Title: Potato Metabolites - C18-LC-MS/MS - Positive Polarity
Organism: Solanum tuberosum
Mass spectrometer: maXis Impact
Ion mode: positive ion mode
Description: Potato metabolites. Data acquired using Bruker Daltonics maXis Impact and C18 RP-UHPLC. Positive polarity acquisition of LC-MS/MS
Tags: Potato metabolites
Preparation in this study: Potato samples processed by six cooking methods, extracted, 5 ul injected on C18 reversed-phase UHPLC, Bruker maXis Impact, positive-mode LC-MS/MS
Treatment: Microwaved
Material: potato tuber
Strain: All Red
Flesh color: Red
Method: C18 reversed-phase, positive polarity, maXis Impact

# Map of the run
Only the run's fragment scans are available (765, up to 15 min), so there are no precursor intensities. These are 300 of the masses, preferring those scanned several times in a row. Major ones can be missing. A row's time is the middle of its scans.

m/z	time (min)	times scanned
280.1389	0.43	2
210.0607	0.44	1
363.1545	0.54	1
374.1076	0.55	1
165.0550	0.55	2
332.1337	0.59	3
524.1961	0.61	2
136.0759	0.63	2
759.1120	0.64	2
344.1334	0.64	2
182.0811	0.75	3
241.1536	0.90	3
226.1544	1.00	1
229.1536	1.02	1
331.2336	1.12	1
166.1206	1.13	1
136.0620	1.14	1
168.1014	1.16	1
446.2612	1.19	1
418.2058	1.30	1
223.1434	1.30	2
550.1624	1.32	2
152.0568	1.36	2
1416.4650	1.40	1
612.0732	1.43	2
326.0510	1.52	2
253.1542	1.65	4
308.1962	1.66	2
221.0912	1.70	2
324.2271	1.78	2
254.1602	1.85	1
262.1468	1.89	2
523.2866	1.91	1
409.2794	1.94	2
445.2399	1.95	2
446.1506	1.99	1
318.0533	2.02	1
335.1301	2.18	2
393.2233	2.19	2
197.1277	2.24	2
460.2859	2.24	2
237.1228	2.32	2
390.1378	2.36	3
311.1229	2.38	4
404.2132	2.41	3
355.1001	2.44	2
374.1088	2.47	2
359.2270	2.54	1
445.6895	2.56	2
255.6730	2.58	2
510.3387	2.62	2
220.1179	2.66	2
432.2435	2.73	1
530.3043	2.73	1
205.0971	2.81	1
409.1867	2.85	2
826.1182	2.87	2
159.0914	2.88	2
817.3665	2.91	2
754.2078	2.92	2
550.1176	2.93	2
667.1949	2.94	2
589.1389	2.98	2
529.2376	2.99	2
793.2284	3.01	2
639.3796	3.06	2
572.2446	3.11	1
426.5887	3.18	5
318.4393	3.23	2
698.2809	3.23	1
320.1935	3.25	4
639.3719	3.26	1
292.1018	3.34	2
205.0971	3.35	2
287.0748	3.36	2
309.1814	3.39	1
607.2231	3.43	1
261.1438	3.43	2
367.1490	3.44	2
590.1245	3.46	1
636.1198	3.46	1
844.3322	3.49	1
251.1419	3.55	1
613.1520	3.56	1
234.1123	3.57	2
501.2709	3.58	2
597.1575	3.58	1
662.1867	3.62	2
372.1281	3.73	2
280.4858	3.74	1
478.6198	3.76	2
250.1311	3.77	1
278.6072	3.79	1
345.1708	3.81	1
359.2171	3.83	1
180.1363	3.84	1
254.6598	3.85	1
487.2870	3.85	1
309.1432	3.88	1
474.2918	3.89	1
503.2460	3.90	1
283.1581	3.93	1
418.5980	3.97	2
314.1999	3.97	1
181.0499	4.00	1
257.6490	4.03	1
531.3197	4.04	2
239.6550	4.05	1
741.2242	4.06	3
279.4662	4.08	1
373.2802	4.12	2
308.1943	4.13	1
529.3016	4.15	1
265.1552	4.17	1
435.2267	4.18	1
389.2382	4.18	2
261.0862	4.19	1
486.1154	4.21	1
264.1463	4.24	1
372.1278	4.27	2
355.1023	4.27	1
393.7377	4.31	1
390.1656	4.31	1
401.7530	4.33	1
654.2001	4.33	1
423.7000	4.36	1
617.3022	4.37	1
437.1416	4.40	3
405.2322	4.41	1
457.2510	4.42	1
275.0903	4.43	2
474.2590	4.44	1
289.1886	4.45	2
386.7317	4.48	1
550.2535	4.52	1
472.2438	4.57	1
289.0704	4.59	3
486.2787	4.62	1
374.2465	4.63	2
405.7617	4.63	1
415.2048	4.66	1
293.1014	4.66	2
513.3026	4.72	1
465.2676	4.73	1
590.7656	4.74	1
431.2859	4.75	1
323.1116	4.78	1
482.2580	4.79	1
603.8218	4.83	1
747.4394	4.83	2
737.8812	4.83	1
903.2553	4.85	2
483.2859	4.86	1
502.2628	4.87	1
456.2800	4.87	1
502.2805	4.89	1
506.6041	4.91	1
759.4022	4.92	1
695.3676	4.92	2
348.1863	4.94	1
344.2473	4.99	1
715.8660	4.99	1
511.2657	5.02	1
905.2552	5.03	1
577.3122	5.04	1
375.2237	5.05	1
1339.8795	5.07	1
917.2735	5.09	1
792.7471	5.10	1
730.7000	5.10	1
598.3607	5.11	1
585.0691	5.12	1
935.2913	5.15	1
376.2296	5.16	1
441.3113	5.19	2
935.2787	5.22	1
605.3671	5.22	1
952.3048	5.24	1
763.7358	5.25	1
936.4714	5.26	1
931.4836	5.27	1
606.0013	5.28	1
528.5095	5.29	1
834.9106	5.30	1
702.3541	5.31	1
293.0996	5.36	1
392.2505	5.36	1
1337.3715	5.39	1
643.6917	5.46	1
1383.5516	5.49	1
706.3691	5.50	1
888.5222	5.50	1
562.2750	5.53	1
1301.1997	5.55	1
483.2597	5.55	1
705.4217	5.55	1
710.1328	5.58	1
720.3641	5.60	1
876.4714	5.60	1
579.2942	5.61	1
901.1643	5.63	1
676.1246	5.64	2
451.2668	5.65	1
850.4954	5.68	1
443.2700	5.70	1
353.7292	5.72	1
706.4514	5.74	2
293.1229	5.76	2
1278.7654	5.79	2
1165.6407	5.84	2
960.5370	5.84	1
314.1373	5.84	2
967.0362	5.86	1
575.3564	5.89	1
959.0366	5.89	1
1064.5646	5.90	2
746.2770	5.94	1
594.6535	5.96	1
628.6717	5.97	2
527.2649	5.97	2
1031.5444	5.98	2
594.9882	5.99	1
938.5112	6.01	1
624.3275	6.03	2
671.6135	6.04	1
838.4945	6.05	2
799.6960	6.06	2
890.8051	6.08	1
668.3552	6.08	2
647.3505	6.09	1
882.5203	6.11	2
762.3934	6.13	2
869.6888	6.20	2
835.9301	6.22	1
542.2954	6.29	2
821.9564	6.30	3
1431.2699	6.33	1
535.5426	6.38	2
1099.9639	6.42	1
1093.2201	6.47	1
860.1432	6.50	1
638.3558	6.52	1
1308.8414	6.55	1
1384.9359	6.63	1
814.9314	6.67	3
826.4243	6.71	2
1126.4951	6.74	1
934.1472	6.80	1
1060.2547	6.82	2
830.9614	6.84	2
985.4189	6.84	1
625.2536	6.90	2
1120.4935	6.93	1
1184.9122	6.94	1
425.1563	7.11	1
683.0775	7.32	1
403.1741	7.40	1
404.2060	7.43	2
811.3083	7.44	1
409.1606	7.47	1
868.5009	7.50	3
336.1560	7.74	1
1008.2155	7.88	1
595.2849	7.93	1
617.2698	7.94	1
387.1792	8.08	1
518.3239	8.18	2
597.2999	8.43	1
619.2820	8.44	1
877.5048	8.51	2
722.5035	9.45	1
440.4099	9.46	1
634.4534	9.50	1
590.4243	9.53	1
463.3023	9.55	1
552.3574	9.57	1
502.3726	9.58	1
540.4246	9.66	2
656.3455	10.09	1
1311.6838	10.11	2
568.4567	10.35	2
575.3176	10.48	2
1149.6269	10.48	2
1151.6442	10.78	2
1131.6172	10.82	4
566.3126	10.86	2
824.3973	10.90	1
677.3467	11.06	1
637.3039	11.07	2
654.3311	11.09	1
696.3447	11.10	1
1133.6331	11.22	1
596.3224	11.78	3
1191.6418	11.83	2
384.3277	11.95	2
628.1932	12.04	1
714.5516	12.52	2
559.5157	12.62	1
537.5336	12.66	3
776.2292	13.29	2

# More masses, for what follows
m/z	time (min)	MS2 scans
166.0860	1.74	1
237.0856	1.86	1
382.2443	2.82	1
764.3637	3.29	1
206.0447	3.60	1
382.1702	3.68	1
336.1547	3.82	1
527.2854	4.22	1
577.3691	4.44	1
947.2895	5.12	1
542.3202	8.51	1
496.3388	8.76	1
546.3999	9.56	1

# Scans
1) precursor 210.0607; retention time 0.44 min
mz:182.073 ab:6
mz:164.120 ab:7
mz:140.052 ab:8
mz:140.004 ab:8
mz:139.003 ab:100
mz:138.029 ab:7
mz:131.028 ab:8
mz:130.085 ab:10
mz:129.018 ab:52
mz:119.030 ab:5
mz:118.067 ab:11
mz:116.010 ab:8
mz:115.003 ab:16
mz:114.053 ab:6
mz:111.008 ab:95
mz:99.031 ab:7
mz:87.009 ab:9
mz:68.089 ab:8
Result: [M+NH4]+ of C6H8O7, probably Citric acid, O=C(O)CC(O)(CC(=O)O)C(=O)O. Likely class: Carboxylic acids and derivatives.
Fragment ions:
- 129.018 = C5H5O4+
- 115.003 = C4H3O4+
- 111.008 = C5H3O3+
- 87.009 = C3H3O3+
Possible structures for C6H8O7 [M+NH4]+ (probability):
- 0.76 Citric acid, O=C(O)CC(O)(CC(=O)O)C(=O)O
- 0.24 not listed

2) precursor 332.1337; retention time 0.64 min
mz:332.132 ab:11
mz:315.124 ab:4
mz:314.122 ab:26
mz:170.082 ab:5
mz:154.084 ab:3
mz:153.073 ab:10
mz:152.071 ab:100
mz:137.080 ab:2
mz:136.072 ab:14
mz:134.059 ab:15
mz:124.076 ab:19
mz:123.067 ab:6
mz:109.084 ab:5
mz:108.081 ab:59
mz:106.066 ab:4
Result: Tentatively Pyridoxine + O-Hex, Cc1ncc(COC2OC(CO)C(O)C(O)C2O)c(CO)c1O or a related isomer (C14H21NO8, [M+H]+). Likely class: Pyridines and derivatives.
Fragment ions:
- 332.132 = C14H22NO8+ precursor
- 314.122 = C14H20NO7+ loss of H2O
- 170.082 = C8H12NO3+
- 152.071 = C8H10NO2+
- 134.059 = C8H8NO+
- 124.076 = C7H10NO+
- 108.081 = C7H10N+
Possible structures for C14H21NO8 [M+H]+ (probability):
- 0.24 Pyridoxine + O-Hex, Cc1ncc(COC2OC(CO)C(O)C(O)C2O)c(CO)c1O
- 0.06 Cc1ncc(COCC2OC(O)C(O)C(O)C2O)c(CO)c1O
- 0.04 Cc1ncc(COC2(CO)OC(CO)C(O)C2O)c(CO)c1O
- 0.66 not listed

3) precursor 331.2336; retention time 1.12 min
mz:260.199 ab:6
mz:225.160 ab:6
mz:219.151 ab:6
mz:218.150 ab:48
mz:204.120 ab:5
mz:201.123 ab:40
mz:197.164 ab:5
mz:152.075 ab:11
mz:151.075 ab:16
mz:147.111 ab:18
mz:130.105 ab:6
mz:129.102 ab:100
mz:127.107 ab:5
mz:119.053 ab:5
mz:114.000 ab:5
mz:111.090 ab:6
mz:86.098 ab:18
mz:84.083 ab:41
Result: Tentatively Lys-Leu-Ala, CC(C)CC(NC(=O)C(N)CCCCN)C(=O)NC(C)C(=O)O or a related isomer (C15H30N4O4, [M+H]+).
Fragment ions:
- 225.160 = C12H21N2O2+
- 218.150 = C9H20N3O3+
- 201.123 = C9H17N2O3+
- 197.164 = C11H21N2O+
- 151.075 = C9H11O2+
- 147.111 = C6H15N2O2+
- 111.090 = C6H11N2+
- 86.098 = C5H12N+

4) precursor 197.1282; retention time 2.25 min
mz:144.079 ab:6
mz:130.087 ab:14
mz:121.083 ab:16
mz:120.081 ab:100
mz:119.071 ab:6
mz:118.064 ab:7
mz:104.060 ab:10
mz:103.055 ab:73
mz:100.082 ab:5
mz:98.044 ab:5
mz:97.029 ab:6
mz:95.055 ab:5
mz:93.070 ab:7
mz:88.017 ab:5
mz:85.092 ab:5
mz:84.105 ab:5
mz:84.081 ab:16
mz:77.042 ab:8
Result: Tentatively Methyl l-phenylalaninate, COC(=O)C(N)Cc1ccccc1 or a related isomer (C10H13NO2, [M+NH4]+).
Fragment ions:
- 130.087 = C6H12NO2+ loss of C4H5N
- 118.064 = C8H8N+
- 103.055 = C8H7+
- 97.029 = C5H5O2+
- 93.070 = C7H9+
- 84.081 = C5H10N+
Possible structures for C10H13NO2 [M+NH4]+ (probability):
- 0.40 Methyl l-phenylalaninate, COC(=O)C(N)Cc1ccccc1
- 0.04 N-(2-hydroxy-2-phenylethyl)acetamide, CC(=O)NCC(O)c1ccccc1
- 0.56 not listed

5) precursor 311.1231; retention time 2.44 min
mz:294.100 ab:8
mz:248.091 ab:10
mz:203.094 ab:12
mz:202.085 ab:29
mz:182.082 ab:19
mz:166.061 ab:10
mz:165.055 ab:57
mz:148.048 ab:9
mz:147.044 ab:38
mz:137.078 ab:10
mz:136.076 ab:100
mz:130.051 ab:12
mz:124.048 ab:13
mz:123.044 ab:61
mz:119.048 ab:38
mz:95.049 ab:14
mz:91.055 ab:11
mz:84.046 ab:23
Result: Formula C14H18N2O6, ion [M+H]+. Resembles Glutamyltyrosine (NC(CCC(O)=NC(Cc1ccc(O)cc1)C(=O)O)C(=O)O) but not peak for peak; possibly an isomer. Class: Organic acids and derivatives / Carboxylic acids and derivatives.
Fragment ions:
- 248.091 = C13H14NO4+ loss of CH5NO2
- 202.085 = C12H12NO2+
- 182.082 = C9H12NO3+
- 165.055 = C9H9O3+
- 147.044 = C9H7O2+
- 136.076 = C8H10NO+
- 130.051 = C5H8NO3+
- 123.044 = C7H7O2+
- 119.048 = C8H7O+
- 95.049 = C6H7O+
- 91.055 = C7H7+
- 84.046 = C4H6NO+

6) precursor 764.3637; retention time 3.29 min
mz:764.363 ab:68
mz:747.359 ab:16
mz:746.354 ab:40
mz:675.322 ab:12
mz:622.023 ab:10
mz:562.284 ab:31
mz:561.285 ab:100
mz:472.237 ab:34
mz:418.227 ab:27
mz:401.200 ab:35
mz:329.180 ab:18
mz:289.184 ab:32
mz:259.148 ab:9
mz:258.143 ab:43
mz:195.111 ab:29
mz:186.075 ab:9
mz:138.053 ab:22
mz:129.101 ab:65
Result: Tentatively CC(=O)NC1C(O)OC(CO)C(O)C1OC(C)C(=O)NC(C)C(=O)NC(CCC(=O)NC(CCCCN)C(=O)NC(C)C(=O)NC(C)C(=O)O)C(=O)O or a related isomer (C31H53N7O15, [M+H]+). Likely class: Polypeptides.
Fragment ions:
- 764.363 = C31H54N7O15+ precursor
- 746.354 = C31H52N7O14+ loss of H2O
- 675.322 = C28H47N6O13+ loss of C3H7NO2
- 289.184 = C12H25N4O4+

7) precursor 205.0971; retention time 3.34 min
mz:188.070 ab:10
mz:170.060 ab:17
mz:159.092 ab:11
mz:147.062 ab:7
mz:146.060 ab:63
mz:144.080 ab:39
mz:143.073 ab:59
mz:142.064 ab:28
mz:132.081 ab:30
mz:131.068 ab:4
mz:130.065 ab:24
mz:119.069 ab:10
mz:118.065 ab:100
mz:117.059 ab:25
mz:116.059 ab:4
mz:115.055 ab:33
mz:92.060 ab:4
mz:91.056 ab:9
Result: Tryptophan, C11H12N2O2, [M+H]+, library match (level 2). SMILES NC(Cc1c[nH]c2ccccc12)C(=O)O. Belongs to Organoheterocyclic compounds / Indoles and derivatives.
Fragment ions:
- 188.070 = C11H10NO2+ loss of NH3
- 170.060 = C11H8NO+ loss of H2O + NH3
- 159.092 = C10H11N2+ tryptophan immonium
- 146.060 = C9H8NO+ loss of C2H5NO
- 144.080 = C10H10N+ loss of CH3NO2
- 142.064 = C10H8N+ loss of CH5NO2
- 132.081 = C9H10N+ loss of C2H3NO2
- 130.065 = C9H8N+ indolylmethyl (quinolinium)
- 118.065 = C8H8N+ loss of C3H5NO2
- 115.055 = C9H7+ loss of C2H6N2O2
- 91.056 = C7H7+

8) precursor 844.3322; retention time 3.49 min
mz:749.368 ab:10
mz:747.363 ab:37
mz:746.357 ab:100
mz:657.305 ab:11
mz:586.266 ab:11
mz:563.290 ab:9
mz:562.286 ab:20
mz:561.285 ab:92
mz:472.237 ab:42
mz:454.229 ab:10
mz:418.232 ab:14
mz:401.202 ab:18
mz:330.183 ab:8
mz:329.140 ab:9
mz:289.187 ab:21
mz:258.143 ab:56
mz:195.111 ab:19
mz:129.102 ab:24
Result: [M+H]+ of C31H54N7O18P; probably CC(=O)NC1C(OP(=O)(O)O)OC(CO)C(O)C1OC(C)C(=O)NC(C)C(=O)NC(CCC(=O)NC(CCCCN)C(=O)NC(C)C(=O)NC(C)C(=O)O)C(=O)O or a near isomer.
Fragment ions:
- 746.357 = C31H52N7O14+ loss of H3PO4

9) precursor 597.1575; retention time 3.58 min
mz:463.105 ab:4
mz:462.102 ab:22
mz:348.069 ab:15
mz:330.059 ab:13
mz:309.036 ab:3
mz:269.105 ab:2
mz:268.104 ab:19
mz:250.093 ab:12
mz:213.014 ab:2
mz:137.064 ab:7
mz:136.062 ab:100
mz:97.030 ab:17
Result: Tentatively Nc1ncnc2c1ncn2C1OC(COP(=O)(O)OC2C(CO)OC(n3cnc4c(N)ncnc43)C2O)C(O)C1O or a related isomer (C20H25N10O10P, [M+H]+). Likely class: Purine nucleotides.
Fragment ions:
- 97.030 = C5H5O2+
Possible structures for C20H25N10O10P [M+H]+ (probability):
- 0.28 Nc1ncnc2c1ncn2C1OC(COP(=O)(O)OC2C(CO)OC(n3cnc4c(N)ncnc43)C2O)C(O)C1O
- 0.18 Nc1ncnc2c1ncn2C1OC(COP(=O)(O)OC2C(O)C(CO)OC2n2cnc3c(N)ncnc32)C(O)C1O
- 0.03 Nc1ncnc2c1ncn2C1OC(COP(=O)(O)OCC2OC(n3cnc4c(N)ncnc43)C(O)C2O)C(O)C1O
- 0.03 Nc1ncnc2c1ncn2C1OC(CO)C(OP(=O)(O)OC2C(CO)OC(n3cnc4c(N)ncnc43)C2O)C1O
- 0.48 not listed

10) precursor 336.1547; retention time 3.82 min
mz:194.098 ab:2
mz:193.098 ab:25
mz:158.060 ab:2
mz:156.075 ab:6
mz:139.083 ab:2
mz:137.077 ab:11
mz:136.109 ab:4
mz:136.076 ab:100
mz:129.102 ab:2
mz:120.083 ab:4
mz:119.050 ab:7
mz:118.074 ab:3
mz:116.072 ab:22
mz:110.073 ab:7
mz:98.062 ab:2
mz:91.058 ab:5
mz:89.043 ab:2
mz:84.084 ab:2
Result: Tentatively Gly-Tyr-Pro, NCC(=O)NC(Cc1ccc(O)cc1)C(=O)N1CCCC1C(=O)O or a related isomer (C16H21N3O5, [M+H]+). Likely class: Carboxylic acids and derivatives.
Fragment ions:
- 193.098 = C10H13N2O2+
- 156.075 = C6H10N3O2+
- 136.076 = C8H10NO+
- 119.050 = C8H7O+
- 116.072 = C5H10NO2+
Possible structures for C16H21N3O5 [M+H]+ (probability):
- 0.43 Gly-Tyr-Pro, NCC(=O)NC(Cc1ccc(O)cc1)C(=O)N1CCCC1C(=O)O
- 0.05 Tyr-Gly-Pro, NC(Cc1ccc(O)cc1)C(=O)NCC(=O)N1CCCC1C(=O)O
- 0.52 not listed

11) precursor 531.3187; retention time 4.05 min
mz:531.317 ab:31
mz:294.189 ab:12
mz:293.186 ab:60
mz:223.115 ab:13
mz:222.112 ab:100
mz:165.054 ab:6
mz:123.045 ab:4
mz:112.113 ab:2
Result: [M+H]+ of C28H42N4O6, probably Kukoamine A, O=C(CCc1ccc(O)c(O)c1)NCCCNCCCCNCCCNC(=O)CCc1ccc(O)c(O)c1. Likely class: Phenols.
Fragment ions:
- 531.317 = C28H43N4O6+ precursor
- 293.186 = C16H25N2O3+
- 222.112 = C12H16NO3+
- 165.054 = C9H9O3+
Possible structures for C28H42N4O6 [M+H]+ (probability):
- 0.80 Kukoamine A, O=C(CCc1ccc(O)c(O)c1)NCCCNCCCCNCCCNC(=O)CCc1ccc(O)c(O)c1
- 0.14 Kukoamine B, NCCCN(CCCCNCCCNC(=O)CCc1ccc(O)c(O)c1)C(=O)CCc1ccc(O)c(O)c1
- 0.06 not listed

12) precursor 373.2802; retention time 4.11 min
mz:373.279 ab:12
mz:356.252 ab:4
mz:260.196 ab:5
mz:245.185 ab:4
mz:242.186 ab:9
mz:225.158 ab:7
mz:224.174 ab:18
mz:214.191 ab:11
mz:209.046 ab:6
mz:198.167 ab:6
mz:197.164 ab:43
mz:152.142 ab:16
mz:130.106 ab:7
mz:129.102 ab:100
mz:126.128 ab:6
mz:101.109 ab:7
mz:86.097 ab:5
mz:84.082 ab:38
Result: Tentatively Leu-Lys-Leu, CC(C)CC(N)C(=O)NC(CCCCN)C(=O)NC(CC(C)C)C(=O)O or a related isomer (C18H36N4O4, [M+H]+). Likely class: Polypeptides.
Fragment ions:
- 373.279 = C18H37N4O4+ precursor
- 356.252 = C18H34N3O4+ loss of NH3
- 260.196 = C12H26N3O3+
- 245.185 = C12H25N2O3+
- 242.186 = C12H24N3O2+
- 225.158 = C12H21N2O2+
- 224.174 = C12H22N3O+
- 214.191 = C11H24N3O+
- 197.164 = C11H21N2O+
- 152.142 = C10H18N+
- 126.128 = C8H16N+
- 101.109 = C5H13N2+
- 86.097 = C5H12N+
- 84.082 = C5H10N+

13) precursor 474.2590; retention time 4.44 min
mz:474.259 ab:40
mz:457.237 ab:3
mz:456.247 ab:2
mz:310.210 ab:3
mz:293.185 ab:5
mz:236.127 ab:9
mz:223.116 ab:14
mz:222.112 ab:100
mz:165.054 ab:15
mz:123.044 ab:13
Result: [M+H]+ of C25H35N3O6, probably Di-dihydrocaffeoyl spermidine, O=C(CCc1ccc(O)c(O)c1)NCCCCNCCCNC(=O)CCc1ccc(O)c(O)c1. Likely class: Phenols.
Fragment ions:
- 474.259 = C25H36N3O6+ precursor
- 293.185 = C16H25N2O3+
- 236.127 = C13H18NO3+
- 222.112 = C12H16NO3+
- 165.054 = C9H9O3+
- 123.044 = C7H7O2+
Possible structures for C25H35N3O6 [M+H]+ (probability):
- 0.80 Di-dihydrocaffeoyl spermidine, O=C(CCc1ccc(O)c(O)c1)NCCCCNCCCNC(=O)CCc1ccc(O)c(O)c1
- 0.06 NCCCCN(CCCNC(=O)CCc1ccc(O)c(O)c1)C(=O)CCc1ccc(O)c(O)c1
- 0.03 NCCCNCCCCN(C(=O)CCc1ccc(O)c(O)c1)C(=O)CCc1ccc(O)c(O)c1
- 0.03 NCCCN(CCCCNC(=O)CCc1ccc(O)c(O)c1)C(=O)CCc1ccc(O)c(O)c1
- 0.08 not listed

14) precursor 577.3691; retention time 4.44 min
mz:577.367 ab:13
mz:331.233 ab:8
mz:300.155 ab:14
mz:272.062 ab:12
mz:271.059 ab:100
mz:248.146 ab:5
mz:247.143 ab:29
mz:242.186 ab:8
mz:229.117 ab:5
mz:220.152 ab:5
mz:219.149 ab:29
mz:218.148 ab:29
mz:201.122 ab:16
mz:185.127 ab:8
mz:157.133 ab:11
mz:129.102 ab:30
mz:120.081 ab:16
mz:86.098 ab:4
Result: Tentatively CC(C)CC(NC(=O)C(N)CCCCN)C(=O)NC(C(=O)NC(Cc1ccccc1)C(=O)NC(C)C(=O)O)C(C)C or a related isomer (C29H48N6O6, [M+H]+). A better scan would help confirm this.
Fragment ions:
- 577.367 = C29H49N6O6+ precursor
- 331.233 = C15H31N4O4+
- 300.155 = C13H22N3O5+
- 242.186 = C12H24N3O2+
- 219.149 = C13H19N2O+
- 218.148 = C9H20N3O3+
- 201.122 = C9H17N2O3+
- 185.127 = C9H17N2O2+
- 157.133 = C8H17N2O+
- 86.098 = C5H12N+

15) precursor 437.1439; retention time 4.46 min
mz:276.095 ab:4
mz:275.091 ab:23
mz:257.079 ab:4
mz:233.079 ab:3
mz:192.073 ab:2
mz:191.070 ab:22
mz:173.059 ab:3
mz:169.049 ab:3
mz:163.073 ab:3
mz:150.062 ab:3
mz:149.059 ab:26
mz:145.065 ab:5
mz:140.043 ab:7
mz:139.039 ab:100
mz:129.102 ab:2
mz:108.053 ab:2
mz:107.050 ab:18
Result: C21H24O10, [M+H]+, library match (level 2). SMILES OCC1OC(Oc2cc(O)c3c(c2)OC(c2ccc(O)cc2)C(O)C3)C(O)C(O)C1O Stereochemistry is not determined. Compound class: Phenylpropanoids and polyketides / Flavonoids.
Fragment ions:
- 275.091 = C15H15O5+
- 257.079 = C15H13O4+
- 233.079 = C13H13O4+
- 191.070 = C11H11O3+
- 173.059 = C11H9O2+
- 169.049 = C8H9O4+
- 149.059 = C9H9O2+
- 145.065 = C10H9O+
- 139.039 = C7H7O3+
- 107.050 = C7H7O+

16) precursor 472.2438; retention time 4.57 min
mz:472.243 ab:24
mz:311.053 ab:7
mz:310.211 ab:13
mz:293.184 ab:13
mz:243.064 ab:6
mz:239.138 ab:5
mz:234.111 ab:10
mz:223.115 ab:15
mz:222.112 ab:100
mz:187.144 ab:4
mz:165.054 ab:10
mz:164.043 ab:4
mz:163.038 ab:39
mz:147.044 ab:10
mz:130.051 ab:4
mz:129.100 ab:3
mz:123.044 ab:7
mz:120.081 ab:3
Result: [M+H]+ of C25H33N3O6; best candidate, uncertain: O=C(C=Cc1ccc(O)c(O)c1)NCCCCNCCCNC(=O)CCc1ccc(O)c(O)c1. Likely class: Phenols.
Fragment ions:
- 472.243 = C25H34N3O6+ precursor
- 310.211 = C16H28N3O3+
- 293.184 = C16H25N2O3+
- 243.064 = C14H11O4+
- 239.138 = C12H19N2O3+
- 234.111 = C13H16NO3+
- 222.112 = C12H16NO3+
- 165.054 = C9H9O3+
- 163.038 = C9H7O3+
- 147.044 = C9H7O2+
- 123.044 = C7H7O2+
Possible structures for C25H33N3O6 [M+H]+ (probability):
- 0.59 O=C(C=Cc1ccc(O)c(O)c1)NCCCCNCCCNC(=O)CCc1ccc(O)c(O)c1
- 0.41 not listed

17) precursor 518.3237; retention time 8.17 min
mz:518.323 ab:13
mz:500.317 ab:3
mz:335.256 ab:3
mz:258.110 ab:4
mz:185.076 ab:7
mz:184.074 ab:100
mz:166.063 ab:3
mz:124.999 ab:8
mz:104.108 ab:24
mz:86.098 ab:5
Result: Lipid: LPC 18:3 (C26H48NO7P, [M+H]+).
Fragment ions:
- 518.323 = C26H49NO7P+ precursor
- 124.999 = C2H6O4P+
- 104.108 = C5H14NO+
- 86.098 = C5H12N+

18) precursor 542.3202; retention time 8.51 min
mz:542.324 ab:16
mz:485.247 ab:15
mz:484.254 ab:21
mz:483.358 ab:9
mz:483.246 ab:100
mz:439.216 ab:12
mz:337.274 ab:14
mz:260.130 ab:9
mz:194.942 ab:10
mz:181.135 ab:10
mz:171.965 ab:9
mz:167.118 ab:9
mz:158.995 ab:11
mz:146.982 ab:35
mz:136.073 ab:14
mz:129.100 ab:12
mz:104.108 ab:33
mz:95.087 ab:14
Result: Tentatively the lipid LPC 20:5 (C28H48NO7P, [M+H]+).
Fragment ions:
- 542.324 = C28H49NO7P+ precursor
- 483.246 = C25H40O7P+ loss of C3H9N
- 337.274 = C21H37O3+
- 260.130 = C15H18NO3+
- 171.965 = CH3NO7P+
- 104.108 = C5H14NO+
- 95.087 = C7H11+

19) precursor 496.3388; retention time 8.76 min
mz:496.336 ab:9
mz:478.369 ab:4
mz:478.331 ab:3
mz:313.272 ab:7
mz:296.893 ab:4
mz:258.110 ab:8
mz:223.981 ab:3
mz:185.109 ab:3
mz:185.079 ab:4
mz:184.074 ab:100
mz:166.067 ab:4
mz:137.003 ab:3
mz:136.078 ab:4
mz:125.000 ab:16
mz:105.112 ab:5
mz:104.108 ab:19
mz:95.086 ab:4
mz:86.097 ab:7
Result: LPC 16:0, C24H50NO7P, [M+H]+; lysophosphatidylcholine by its class-specific fragments. Branching and the place of the chain on the backbone are not determined.
Fragment ions:
- 496.336 = C24H51NO7P+ precursor
- 313.272 = C19H37O3+
- 125.000 = C2H6O4P+
- 104.108 = C5H14NO+
- 86.097 = C5H12N+

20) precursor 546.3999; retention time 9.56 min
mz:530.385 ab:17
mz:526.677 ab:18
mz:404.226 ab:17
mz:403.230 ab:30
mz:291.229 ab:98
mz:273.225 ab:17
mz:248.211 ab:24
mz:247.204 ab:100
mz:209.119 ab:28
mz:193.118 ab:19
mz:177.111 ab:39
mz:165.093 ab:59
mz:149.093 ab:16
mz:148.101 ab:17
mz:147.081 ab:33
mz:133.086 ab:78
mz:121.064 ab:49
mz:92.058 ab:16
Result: Tentatively CCCCCCCCCc1ccc(OCCOCCOCCOCCOCCOCCOCCO)cc1 or a related isomer (C29H52O8, [M+NH4]+).
Fragment ions:
- 404.226 = C19H34NO8+
- 403.230 = C20H35O8+
- 291.229 = C19H31O2+
- 247.204 = C17H27O+
- 209.119 = C12H17O3+
- 165.093 = C10H13O2+
- 147.081 = C10H11O+
- 121.064 = C8H9O+
Possible structures for C29H52O8 [M+NH4]+ (probability):
- 0.21 CCCCCCCCCc1ccc(OCCOCCOCCOCCOCCOCCOCCO)cc1
- 0.17 CCCCCCC(C)(C)c1ccc(OCCOCCOCCOCCOCCOCCOCCO)cc1
- 0.62 not listed

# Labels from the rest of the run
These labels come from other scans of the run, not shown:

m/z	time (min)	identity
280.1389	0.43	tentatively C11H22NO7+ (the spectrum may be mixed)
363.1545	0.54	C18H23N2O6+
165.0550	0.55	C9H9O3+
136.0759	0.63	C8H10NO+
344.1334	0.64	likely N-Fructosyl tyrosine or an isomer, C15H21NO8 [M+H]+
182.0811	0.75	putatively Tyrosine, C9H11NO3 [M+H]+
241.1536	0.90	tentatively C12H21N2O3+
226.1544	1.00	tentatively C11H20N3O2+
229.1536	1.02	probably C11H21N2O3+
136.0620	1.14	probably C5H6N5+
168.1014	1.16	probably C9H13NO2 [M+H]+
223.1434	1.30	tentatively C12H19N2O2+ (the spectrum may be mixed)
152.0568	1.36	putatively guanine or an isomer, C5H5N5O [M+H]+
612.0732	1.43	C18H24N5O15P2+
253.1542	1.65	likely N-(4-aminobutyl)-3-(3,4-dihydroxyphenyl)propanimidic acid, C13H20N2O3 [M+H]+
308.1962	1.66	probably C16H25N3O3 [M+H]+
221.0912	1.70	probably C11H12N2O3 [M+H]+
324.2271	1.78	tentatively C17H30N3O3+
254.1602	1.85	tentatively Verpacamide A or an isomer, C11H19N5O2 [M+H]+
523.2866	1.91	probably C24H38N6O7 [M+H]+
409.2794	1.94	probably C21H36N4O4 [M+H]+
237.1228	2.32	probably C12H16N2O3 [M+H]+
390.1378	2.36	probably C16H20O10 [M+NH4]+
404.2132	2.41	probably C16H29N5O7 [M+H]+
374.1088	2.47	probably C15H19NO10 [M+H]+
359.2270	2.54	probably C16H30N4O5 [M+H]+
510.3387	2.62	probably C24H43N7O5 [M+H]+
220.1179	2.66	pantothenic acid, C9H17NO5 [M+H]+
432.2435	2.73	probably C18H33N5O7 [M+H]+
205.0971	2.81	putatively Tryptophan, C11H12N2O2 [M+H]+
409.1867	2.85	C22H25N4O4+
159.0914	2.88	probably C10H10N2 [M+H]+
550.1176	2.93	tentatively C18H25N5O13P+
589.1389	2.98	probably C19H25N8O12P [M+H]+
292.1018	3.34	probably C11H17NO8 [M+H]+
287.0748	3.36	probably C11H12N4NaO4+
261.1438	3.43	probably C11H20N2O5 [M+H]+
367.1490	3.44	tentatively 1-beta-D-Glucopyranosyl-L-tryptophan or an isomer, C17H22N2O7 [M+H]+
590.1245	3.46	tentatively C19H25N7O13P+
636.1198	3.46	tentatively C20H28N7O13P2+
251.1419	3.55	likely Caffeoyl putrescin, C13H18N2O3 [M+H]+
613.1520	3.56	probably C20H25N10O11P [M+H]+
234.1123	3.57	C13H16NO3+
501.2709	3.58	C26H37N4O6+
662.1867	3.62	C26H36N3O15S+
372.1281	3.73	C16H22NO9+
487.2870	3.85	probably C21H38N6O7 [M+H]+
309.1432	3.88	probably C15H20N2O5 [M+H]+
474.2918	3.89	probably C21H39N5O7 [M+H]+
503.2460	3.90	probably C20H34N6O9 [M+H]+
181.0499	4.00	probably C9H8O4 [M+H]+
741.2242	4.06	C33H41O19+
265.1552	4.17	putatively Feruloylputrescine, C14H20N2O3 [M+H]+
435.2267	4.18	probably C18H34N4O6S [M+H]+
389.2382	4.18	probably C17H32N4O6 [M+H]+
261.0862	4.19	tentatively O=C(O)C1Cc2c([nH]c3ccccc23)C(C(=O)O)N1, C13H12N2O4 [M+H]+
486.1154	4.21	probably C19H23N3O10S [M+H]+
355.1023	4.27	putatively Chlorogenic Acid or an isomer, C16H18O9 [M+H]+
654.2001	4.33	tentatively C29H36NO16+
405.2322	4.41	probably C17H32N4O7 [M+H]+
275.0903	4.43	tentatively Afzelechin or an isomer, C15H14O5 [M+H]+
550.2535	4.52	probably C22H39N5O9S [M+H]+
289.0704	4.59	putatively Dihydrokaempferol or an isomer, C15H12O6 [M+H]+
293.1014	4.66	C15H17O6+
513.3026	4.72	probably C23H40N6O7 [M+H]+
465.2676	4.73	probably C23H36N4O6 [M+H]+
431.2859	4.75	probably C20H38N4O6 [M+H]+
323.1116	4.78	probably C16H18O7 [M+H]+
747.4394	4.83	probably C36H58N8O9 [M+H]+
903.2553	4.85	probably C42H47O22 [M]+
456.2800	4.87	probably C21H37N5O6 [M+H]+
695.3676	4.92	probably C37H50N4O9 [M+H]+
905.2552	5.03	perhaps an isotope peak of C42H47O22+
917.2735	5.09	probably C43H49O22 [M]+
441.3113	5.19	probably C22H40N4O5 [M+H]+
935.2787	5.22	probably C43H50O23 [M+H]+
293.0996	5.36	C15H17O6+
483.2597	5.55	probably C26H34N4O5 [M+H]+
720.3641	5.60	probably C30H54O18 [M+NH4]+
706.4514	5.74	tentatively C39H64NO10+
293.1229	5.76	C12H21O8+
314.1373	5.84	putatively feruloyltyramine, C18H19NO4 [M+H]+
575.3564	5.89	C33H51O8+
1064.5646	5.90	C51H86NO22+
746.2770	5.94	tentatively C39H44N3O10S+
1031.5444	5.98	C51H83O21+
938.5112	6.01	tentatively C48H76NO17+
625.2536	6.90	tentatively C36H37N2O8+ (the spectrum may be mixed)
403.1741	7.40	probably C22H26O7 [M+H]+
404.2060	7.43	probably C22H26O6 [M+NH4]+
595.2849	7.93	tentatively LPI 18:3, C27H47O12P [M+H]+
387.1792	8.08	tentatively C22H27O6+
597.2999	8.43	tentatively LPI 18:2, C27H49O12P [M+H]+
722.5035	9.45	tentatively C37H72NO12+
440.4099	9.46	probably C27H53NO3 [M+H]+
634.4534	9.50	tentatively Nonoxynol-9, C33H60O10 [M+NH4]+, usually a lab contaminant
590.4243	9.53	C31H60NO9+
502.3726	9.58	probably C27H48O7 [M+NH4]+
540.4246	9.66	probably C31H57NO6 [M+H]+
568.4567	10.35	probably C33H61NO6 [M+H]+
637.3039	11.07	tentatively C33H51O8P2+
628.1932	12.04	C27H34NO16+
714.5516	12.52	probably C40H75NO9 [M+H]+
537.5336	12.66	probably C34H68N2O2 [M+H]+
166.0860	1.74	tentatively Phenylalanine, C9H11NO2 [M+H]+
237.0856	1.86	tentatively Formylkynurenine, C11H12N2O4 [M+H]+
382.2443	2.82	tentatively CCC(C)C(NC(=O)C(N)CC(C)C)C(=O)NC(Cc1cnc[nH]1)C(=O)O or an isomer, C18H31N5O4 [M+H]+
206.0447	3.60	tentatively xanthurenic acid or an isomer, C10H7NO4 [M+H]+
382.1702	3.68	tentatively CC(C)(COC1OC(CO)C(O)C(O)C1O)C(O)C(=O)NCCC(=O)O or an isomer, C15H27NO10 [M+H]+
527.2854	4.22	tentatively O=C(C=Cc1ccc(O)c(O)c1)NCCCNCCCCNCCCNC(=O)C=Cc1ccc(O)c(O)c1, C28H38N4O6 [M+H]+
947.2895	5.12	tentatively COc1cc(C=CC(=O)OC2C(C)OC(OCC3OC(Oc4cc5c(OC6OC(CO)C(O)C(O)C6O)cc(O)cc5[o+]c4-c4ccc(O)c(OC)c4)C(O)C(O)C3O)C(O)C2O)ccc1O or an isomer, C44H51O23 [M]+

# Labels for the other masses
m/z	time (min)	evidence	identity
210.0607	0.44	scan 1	likely Citric acid, C6H8O7 [M+NH4]+
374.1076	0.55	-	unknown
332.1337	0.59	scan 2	tentatively Pyridoxine + O-Hex or an isomer, C14H21NO8 [M+H]+
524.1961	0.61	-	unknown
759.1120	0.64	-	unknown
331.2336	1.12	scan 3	tentatively Lys-Leu-Ala or an isomer, C15H30N4O4 [M+H]+
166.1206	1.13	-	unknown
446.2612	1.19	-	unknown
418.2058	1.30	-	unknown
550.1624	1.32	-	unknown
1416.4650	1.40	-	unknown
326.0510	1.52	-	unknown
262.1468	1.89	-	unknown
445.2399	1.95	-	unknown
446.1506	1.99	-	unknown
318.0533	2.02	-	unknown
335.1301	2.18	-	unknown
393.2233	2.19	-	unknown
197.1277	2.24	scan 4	tentatively Methyl l-phenylalaninate or an isomer, C10H13NO2 [M+NH4]+
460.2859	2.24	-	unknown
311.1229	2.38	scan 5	tentatively Glutamyltyrosine or an isomer, C14H18N2O6 [M+H]+
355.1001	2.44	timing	probably [M+H-H2O]+ of the molecule that gives 390.1378 (C16H20O10)
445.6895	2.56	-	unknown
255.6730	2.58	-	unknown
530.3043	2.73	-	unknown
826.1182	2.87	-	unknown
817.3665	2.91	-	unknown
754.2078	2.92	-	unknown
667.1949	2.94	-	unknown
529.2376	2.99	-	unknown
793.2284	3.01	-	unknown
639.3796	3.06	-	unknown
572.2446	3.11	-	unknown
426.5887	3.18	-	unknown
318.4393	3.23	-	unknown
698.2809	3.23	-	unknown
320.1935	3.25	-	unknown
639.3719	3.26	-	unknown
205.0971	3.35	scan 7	putatively Tryptophan, C11H12N2O2 [M+H]+
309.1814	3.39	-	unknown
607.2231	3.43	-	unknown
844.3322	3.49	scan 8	likely CC(=O)NC1C(OP(=O)(O)O)OC(CO)C(O)C1OC(C)C(=O)NC(C)C(=O)NC(CCC(=O)NC(CCCCN)C(=O)NC(C)C(=O)NC(C)C(=O)O)C(=O)O or an isomer, C31H54N7O18P [M+H]+
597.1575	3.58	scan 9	tentatively Nc1ncnc2c1ncn2C1OC(COP(=O)(O)OC2C(CO)OC(n3cnc4c(N)ncnc43)C2O)C(O)C1O or an isomer, C20H25N10O10P [M+H]+
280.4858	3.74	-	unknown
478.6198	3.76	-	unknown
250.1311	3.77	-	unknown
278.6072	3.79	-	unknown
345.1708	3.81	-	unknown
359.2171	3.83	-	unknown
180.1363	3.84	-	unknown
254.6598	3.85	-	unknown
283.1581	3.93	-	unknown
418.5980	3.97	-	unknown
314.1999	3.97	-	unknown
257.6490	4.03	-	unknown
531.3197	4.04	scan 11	likely Kukoamine A, C28H42N4O6 [M+H]+
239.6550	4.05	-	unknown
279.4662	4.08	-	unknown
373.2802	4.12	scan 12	tentatively Leu-Lys-Leu or an isomer, C18H36N4O4 [M+H]+
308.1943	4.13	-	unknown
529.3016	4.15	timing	probably [2M+H]+ of the molecule that gives 265.1552 (putatively Feruloylputrescine)
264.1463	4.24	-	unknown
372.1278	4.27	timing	probably [M+NH4]+ of the molecule that gives 355.1023 (putatively Chlorogenic Acid or an isomer)
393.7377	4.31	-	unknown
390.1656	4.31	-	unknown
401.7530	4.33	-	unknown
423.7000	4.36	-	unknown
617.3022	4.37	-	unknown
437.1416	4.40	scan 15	putatively OCC1OC(Oc2cc(O)c3c(c2)OC(c2ccc(O)cc2)C(O)C3)C(O)C(O)C1O or an isomer, C21H24O10 [M+H]+
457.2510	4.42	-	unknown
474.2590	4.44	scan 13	likely Di-dihydrocaffeoyl spermidine, C25H35N3O6 [M+H]+
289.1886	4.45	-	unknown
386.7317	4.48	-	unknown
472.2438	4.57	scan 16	tentatively O=C(C=Cc1ccc(O)c(O)c1)NCCCCNCCCNC(=O)CCc1ccc(O)c(O)c1, C25H33N3O6 [M+H]+
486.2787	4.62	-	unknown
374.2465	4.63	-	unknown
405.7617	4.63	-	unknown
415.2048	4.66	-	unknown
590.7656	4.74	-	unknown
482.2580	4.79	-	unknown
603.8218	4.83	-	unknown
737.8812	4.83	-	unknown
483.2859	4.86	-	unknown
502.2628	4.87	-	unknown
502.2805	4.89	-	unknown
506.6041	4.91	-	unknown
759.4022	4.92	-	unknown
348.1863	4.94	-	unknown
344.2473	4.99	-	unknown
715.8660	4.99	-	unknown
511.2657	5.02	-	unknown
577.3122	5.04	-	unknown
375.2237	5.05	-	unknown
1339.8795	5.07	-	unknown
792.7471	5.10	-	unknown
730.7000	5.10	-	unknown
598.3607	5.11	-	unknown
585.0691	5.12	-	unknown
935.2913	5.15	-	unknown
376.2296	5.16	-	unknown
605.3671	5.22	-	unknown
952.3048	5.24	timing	probably [M+NH4]+ of the molecule that gives 935.2787 (C43H50O23)
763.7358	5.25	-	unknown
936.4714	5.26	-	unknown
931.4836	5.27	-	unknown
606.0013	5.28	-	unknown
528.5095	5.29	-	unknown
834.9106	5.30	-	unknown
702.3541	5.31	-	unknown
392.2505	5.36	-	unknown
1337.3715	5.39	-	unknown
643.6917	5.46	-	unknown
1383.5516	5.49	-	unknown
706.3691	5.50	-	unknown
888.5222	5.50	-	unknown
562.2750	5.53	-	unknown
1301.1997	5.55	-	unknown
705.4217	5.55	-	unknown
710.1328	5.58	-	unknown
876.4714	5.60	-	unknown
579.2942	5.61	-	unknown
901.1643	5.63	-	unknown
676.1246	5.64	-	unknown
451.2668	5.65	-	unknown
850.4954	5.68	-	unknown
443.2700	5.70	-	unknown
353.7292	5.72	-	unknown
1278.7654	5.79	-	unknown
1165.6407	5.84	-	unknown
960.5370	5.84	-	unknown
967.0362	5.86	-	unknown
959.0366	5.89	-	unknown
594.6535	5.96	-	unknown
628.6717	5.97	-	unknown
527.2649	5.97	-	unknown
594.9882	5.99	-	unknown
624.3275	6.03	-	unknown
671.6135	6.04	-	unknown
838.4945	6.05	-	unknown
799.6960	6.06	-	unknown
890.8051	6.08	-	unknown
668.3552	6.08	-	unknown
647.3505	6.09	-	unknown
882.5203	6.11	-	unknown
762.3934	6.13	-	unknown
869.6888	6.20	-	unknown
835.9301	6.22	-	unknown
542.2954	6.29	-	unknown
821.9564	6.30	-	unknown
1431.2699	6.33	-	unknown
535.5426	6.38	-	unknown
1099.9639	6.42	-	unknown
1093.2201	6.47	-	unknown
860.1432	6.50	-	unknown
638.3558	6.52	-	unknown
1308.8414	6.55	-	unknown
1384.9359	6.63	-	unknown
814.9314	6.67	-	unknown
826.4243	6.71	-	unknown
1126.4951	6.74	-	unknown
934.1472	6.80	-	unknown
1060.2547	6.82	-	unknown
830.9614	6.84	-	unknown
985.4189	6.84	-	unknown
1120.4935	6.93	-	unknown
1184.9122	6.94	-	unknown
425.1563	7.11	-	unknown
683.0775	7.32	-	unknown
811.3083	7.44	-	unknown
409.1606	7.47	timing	probably [M+Na]+ of the molecule that gives 404.2060 (C22H26O6)
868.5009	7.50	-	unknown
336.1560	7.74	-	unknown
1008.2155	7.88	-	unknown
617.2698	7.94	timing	probably [M+Na]+ of the molecule that gives 595.2849 (tentatively LPI 18:3)
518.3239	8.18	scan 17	LPC 18:3, C26H48NO7P [M+H]+
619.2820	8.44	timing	probably [M+Na]+ of the molecule that gives 597.2999 (tentatively LPI 18:2)
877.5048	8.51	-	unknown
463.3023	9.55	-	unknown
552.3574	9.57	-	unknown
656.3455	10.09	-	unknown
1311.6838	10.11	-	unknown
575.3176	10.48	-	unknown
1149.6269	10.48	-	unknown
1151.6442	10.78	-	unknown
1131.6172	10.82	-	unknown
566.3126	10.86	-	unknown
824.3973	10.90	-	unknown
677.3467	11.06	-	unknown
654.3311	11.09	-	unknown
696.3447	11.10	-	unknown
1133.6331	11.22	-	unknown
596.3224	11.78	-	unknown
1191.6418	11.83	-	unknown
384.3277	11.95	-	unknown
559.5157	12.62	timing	probably [M+Na]+ of the molecule that gives 537.5336 (C34H68N2O2)
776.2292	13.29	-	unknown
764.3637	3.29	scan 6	tentatively CC(=O)NC1C(O)OC(CO)C(O)C1OC(C)C(=O)NC(C)C(=O)NC(CCC(=O)NC(CCCCN)C(=O)NC(C)C(=O)NC(C)C(=O)O)C(=O)O or an isomer, C31H53N7O15 [M+H]+
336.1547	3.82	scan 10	tentatively Gly-Tyr-Pro or an isomer, C16H21N3O5 [M+H]+
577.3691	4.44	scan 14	tentatively CC(C)CC(NC(=O)C(N)CCCCN)C(=O)NC(C(=O)NC(Cc1ccccc1)C(=O)NC(C)C(=O)O)C(C)C or an isomer, C29H48N6O6 [M+H]+
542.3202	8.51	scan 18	tentatively LPC 20:5, C28H48NO7P [M+H]+
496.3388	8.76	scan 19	LPC 16:0, C24H50NO7P [M+H]+
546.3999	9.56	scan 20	tentatively CCCCCCCCCc1ccc(OCCOCCOCCOCCOCCOCCOCCO)cc1 or an isomer, C29H52O8 [M+NH4]+, usually a lab contaminant

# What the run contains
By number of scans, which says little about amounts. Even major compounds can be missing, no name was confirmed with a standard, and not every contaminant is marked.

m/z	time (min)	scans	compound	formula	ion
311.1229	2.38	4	tentatively Glutamyltyrosine or an isomer	C14H18N2O6	[M+H]+
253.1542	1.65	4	likely N-(4-aminobutyl)-3-(3,4-dihydroxyphenyl)propanimidic acid	C13H20N2O3	[M+H]+
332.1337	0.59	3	tentatively Pyridoxine + O-Hex or an isomer	C14H21NO8	[M+H]+
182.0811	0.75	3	putatively Tyrosine	C9H11NO3	[M+H]+
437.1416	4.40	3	putatively OCC1OC(Oc2cc(O)c3c(c2)OC(c2ccc(O)cc2)C(O)C3)C(O)C(O)C1O or an isomer	C21H24O10	[M+H]+
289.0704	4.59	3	putatively Dihydrokaempferol or an isomer	C15H12O6	[M+H]+
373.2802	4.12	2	tentatively Leu-Lys-Leu or an isomer	C18H36N4O4	[M+H]+
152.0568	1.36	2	putatively guanine or an isomer	C5H5N5O	[M+H]+
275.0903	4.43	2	tentatively Afzelechin or an isomer	C15H14O5	[M+H]+
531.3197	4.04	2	likely Kukoamine A	C28H42N4O6	[M+H]+
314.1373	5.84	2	putatively feruloyltyramine	C18H19NO4	[M+H]+
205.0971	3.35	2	putatively Tryptophan	C11H12N2O2	[M+H]+
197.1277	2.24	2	tentatively Methyl l-phenylalaninate or an isomer	C10H13NO2	[M+NH4]+
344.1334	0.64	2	likely N-Fructosyl tyrosine or an isomer	C15H21NO8	[M+H]+
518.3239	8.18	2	LPC 18:3	C26H48NO7P	[M+H]+
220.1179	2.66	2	pantothenic acid	C9H17NO5	[M+H]+
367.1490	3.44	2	tentatively 1-beta-D-Glucopyranosyl-L-tryptophan or an isomer	C17H22N2O7	[M+H]+
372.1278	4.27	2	putatively Chlorogenic Acid or an isomer	C16H18O9	probably [M+NH4]+
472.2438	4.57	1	tentatively O=C(C=Cc1ccc(O)c(O)c1)NCCCCNCCCNC(=O)CCc1ccc(O)c(O)c1	C25H33N3O6	[M+H]+
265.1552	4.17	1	putatively Feruloylputrescine	C14H20N2O3	[M+H]+
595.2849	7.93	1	tentatively LPI 18:3	C27H47O12P	[M+H]+
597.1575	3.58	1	tentatively Nc1ncnc2c1ncn2C1OC(COP(=O)(O)OC2C(CO)OC(n3cnc4c(N)ncnc43)C2O)C(O)C1O or an isomer	C20H25N10O10P	[M+H]+
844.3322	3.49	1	likely CC(=O)NC1C(OP(=O)(O)O)OC(CO)C(O)C1OC(C)C(=O)NC(C)C(=O)NC(CCC(=O)NC(CCCCN)C(=O)NC(C)C(=O)NC(C)C(=O)O)C(=O)O or an isomer	C31H54N7O18P	[M+H]+
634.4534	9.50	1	tentatively Nonoxynol-9, usually a lab contaminant	C33H60O10	[M+NH4]+
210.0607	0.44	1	likely Citric acid	C6H8O7	[M+NH4]+
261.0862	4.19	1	tentatively O=C(O)C1Cc2c([nH]c3ccccc23)C(C(=O)O)N1	C13H12N2O4	[M+H]+
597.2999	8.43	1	tentatively LPI 18:2	C27H49O12P	[M+H]+
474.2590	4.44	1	likely Di-dihydrocaffeoyl spermidine	C25H35N3O6	[M+H]+
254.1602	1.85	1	tentatively Verpacamide A or an isomer	C11H19N5O2	[M+H]+
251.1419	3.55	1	likely Caffeoyl putrescin	C13H18N2O3	[M+H]+
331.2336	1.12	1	tentatively Lys-Leu-Ala or an isomer	C15H30N4O4	[M+H]+
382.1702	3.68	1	tentatively CC(C)(COC1OC(CO)C(O)C(O)C1O)C(O)C(=O)NCCC(=O)O or an isomer	C15H27NO10	[M+H]+
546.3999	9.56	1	tentatively CCCCCCCCCc1ccc(OCCOCCOCCOCCOCCOCCOCCO)cc1 or an isomer, usually a lab contaminant	C29H52O8	[M+NH4]+
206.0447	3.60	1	tentatively xanthurenic acid or an isomer	C10H7NO4	[M+H]+
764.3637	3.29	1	tentatively CC(=O)NC1C(O)OC(CO)C(O)C1OC(C)C(=O)NC(C)C(=O)NC(CCC(=O)NC(CCCCN)C(=O)NC(C)C(=O)NC(C)C(=O)O)C(=O)O or an isomer	C31H53N7O15	[M+H]+
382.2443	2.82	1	tentatively CCC(C)C(NC(=O)C(N)CC(C)C)C(=O)NC(Cc1cnc[nH]1)C(=O)O or an isomer	C18H31N5O4	[M+H]+
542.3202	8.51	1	tentatively LPC 20:5	C28H48NO7P	[M+H]+
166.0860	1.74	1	tentatively Phenylalanine	C9H11NO2	[M+H]+
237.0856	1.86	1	tentatively Formylkynurenine	C11H12N2O4	[M+H]+
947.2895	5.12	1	tentatively COc1cc(C=CC(=O)OC2C(C)OC(OCC3OC(Oc4cc5c(OC6OC(CO)C(O)C(O)C6O)cc(O)cc5[o+]c4-c4ccc(O)c(OC)c4)C(O)C(O)C3O)C(O)C2O)ccc1O or an isomer	C44H51O23	[M]+
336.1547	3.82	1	tentatively Gly-Tyr-Pro or an isomer	C16H21N3O5	[M+H]+
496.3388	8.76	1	LPC 16:0	C24H50NO7P	[M+H]+
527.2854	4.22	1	tentatively O=C(C=Cc1ccc(O)c(O)c1)NCCCNCCCCNCCCNC(=O)C=Cc1ccc(O)c(O)c1	C28H38N4O6	[M+H]+
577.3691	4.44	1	tentatively CC(C)CC(NC(=O)C(N)CCCCN)C(=O)NC(C(=O)NC(Cc1ccccc1)C(=O)NC(C)C(=O)O)C(C)C or an isomer	C29H48N6O6	[M+H]+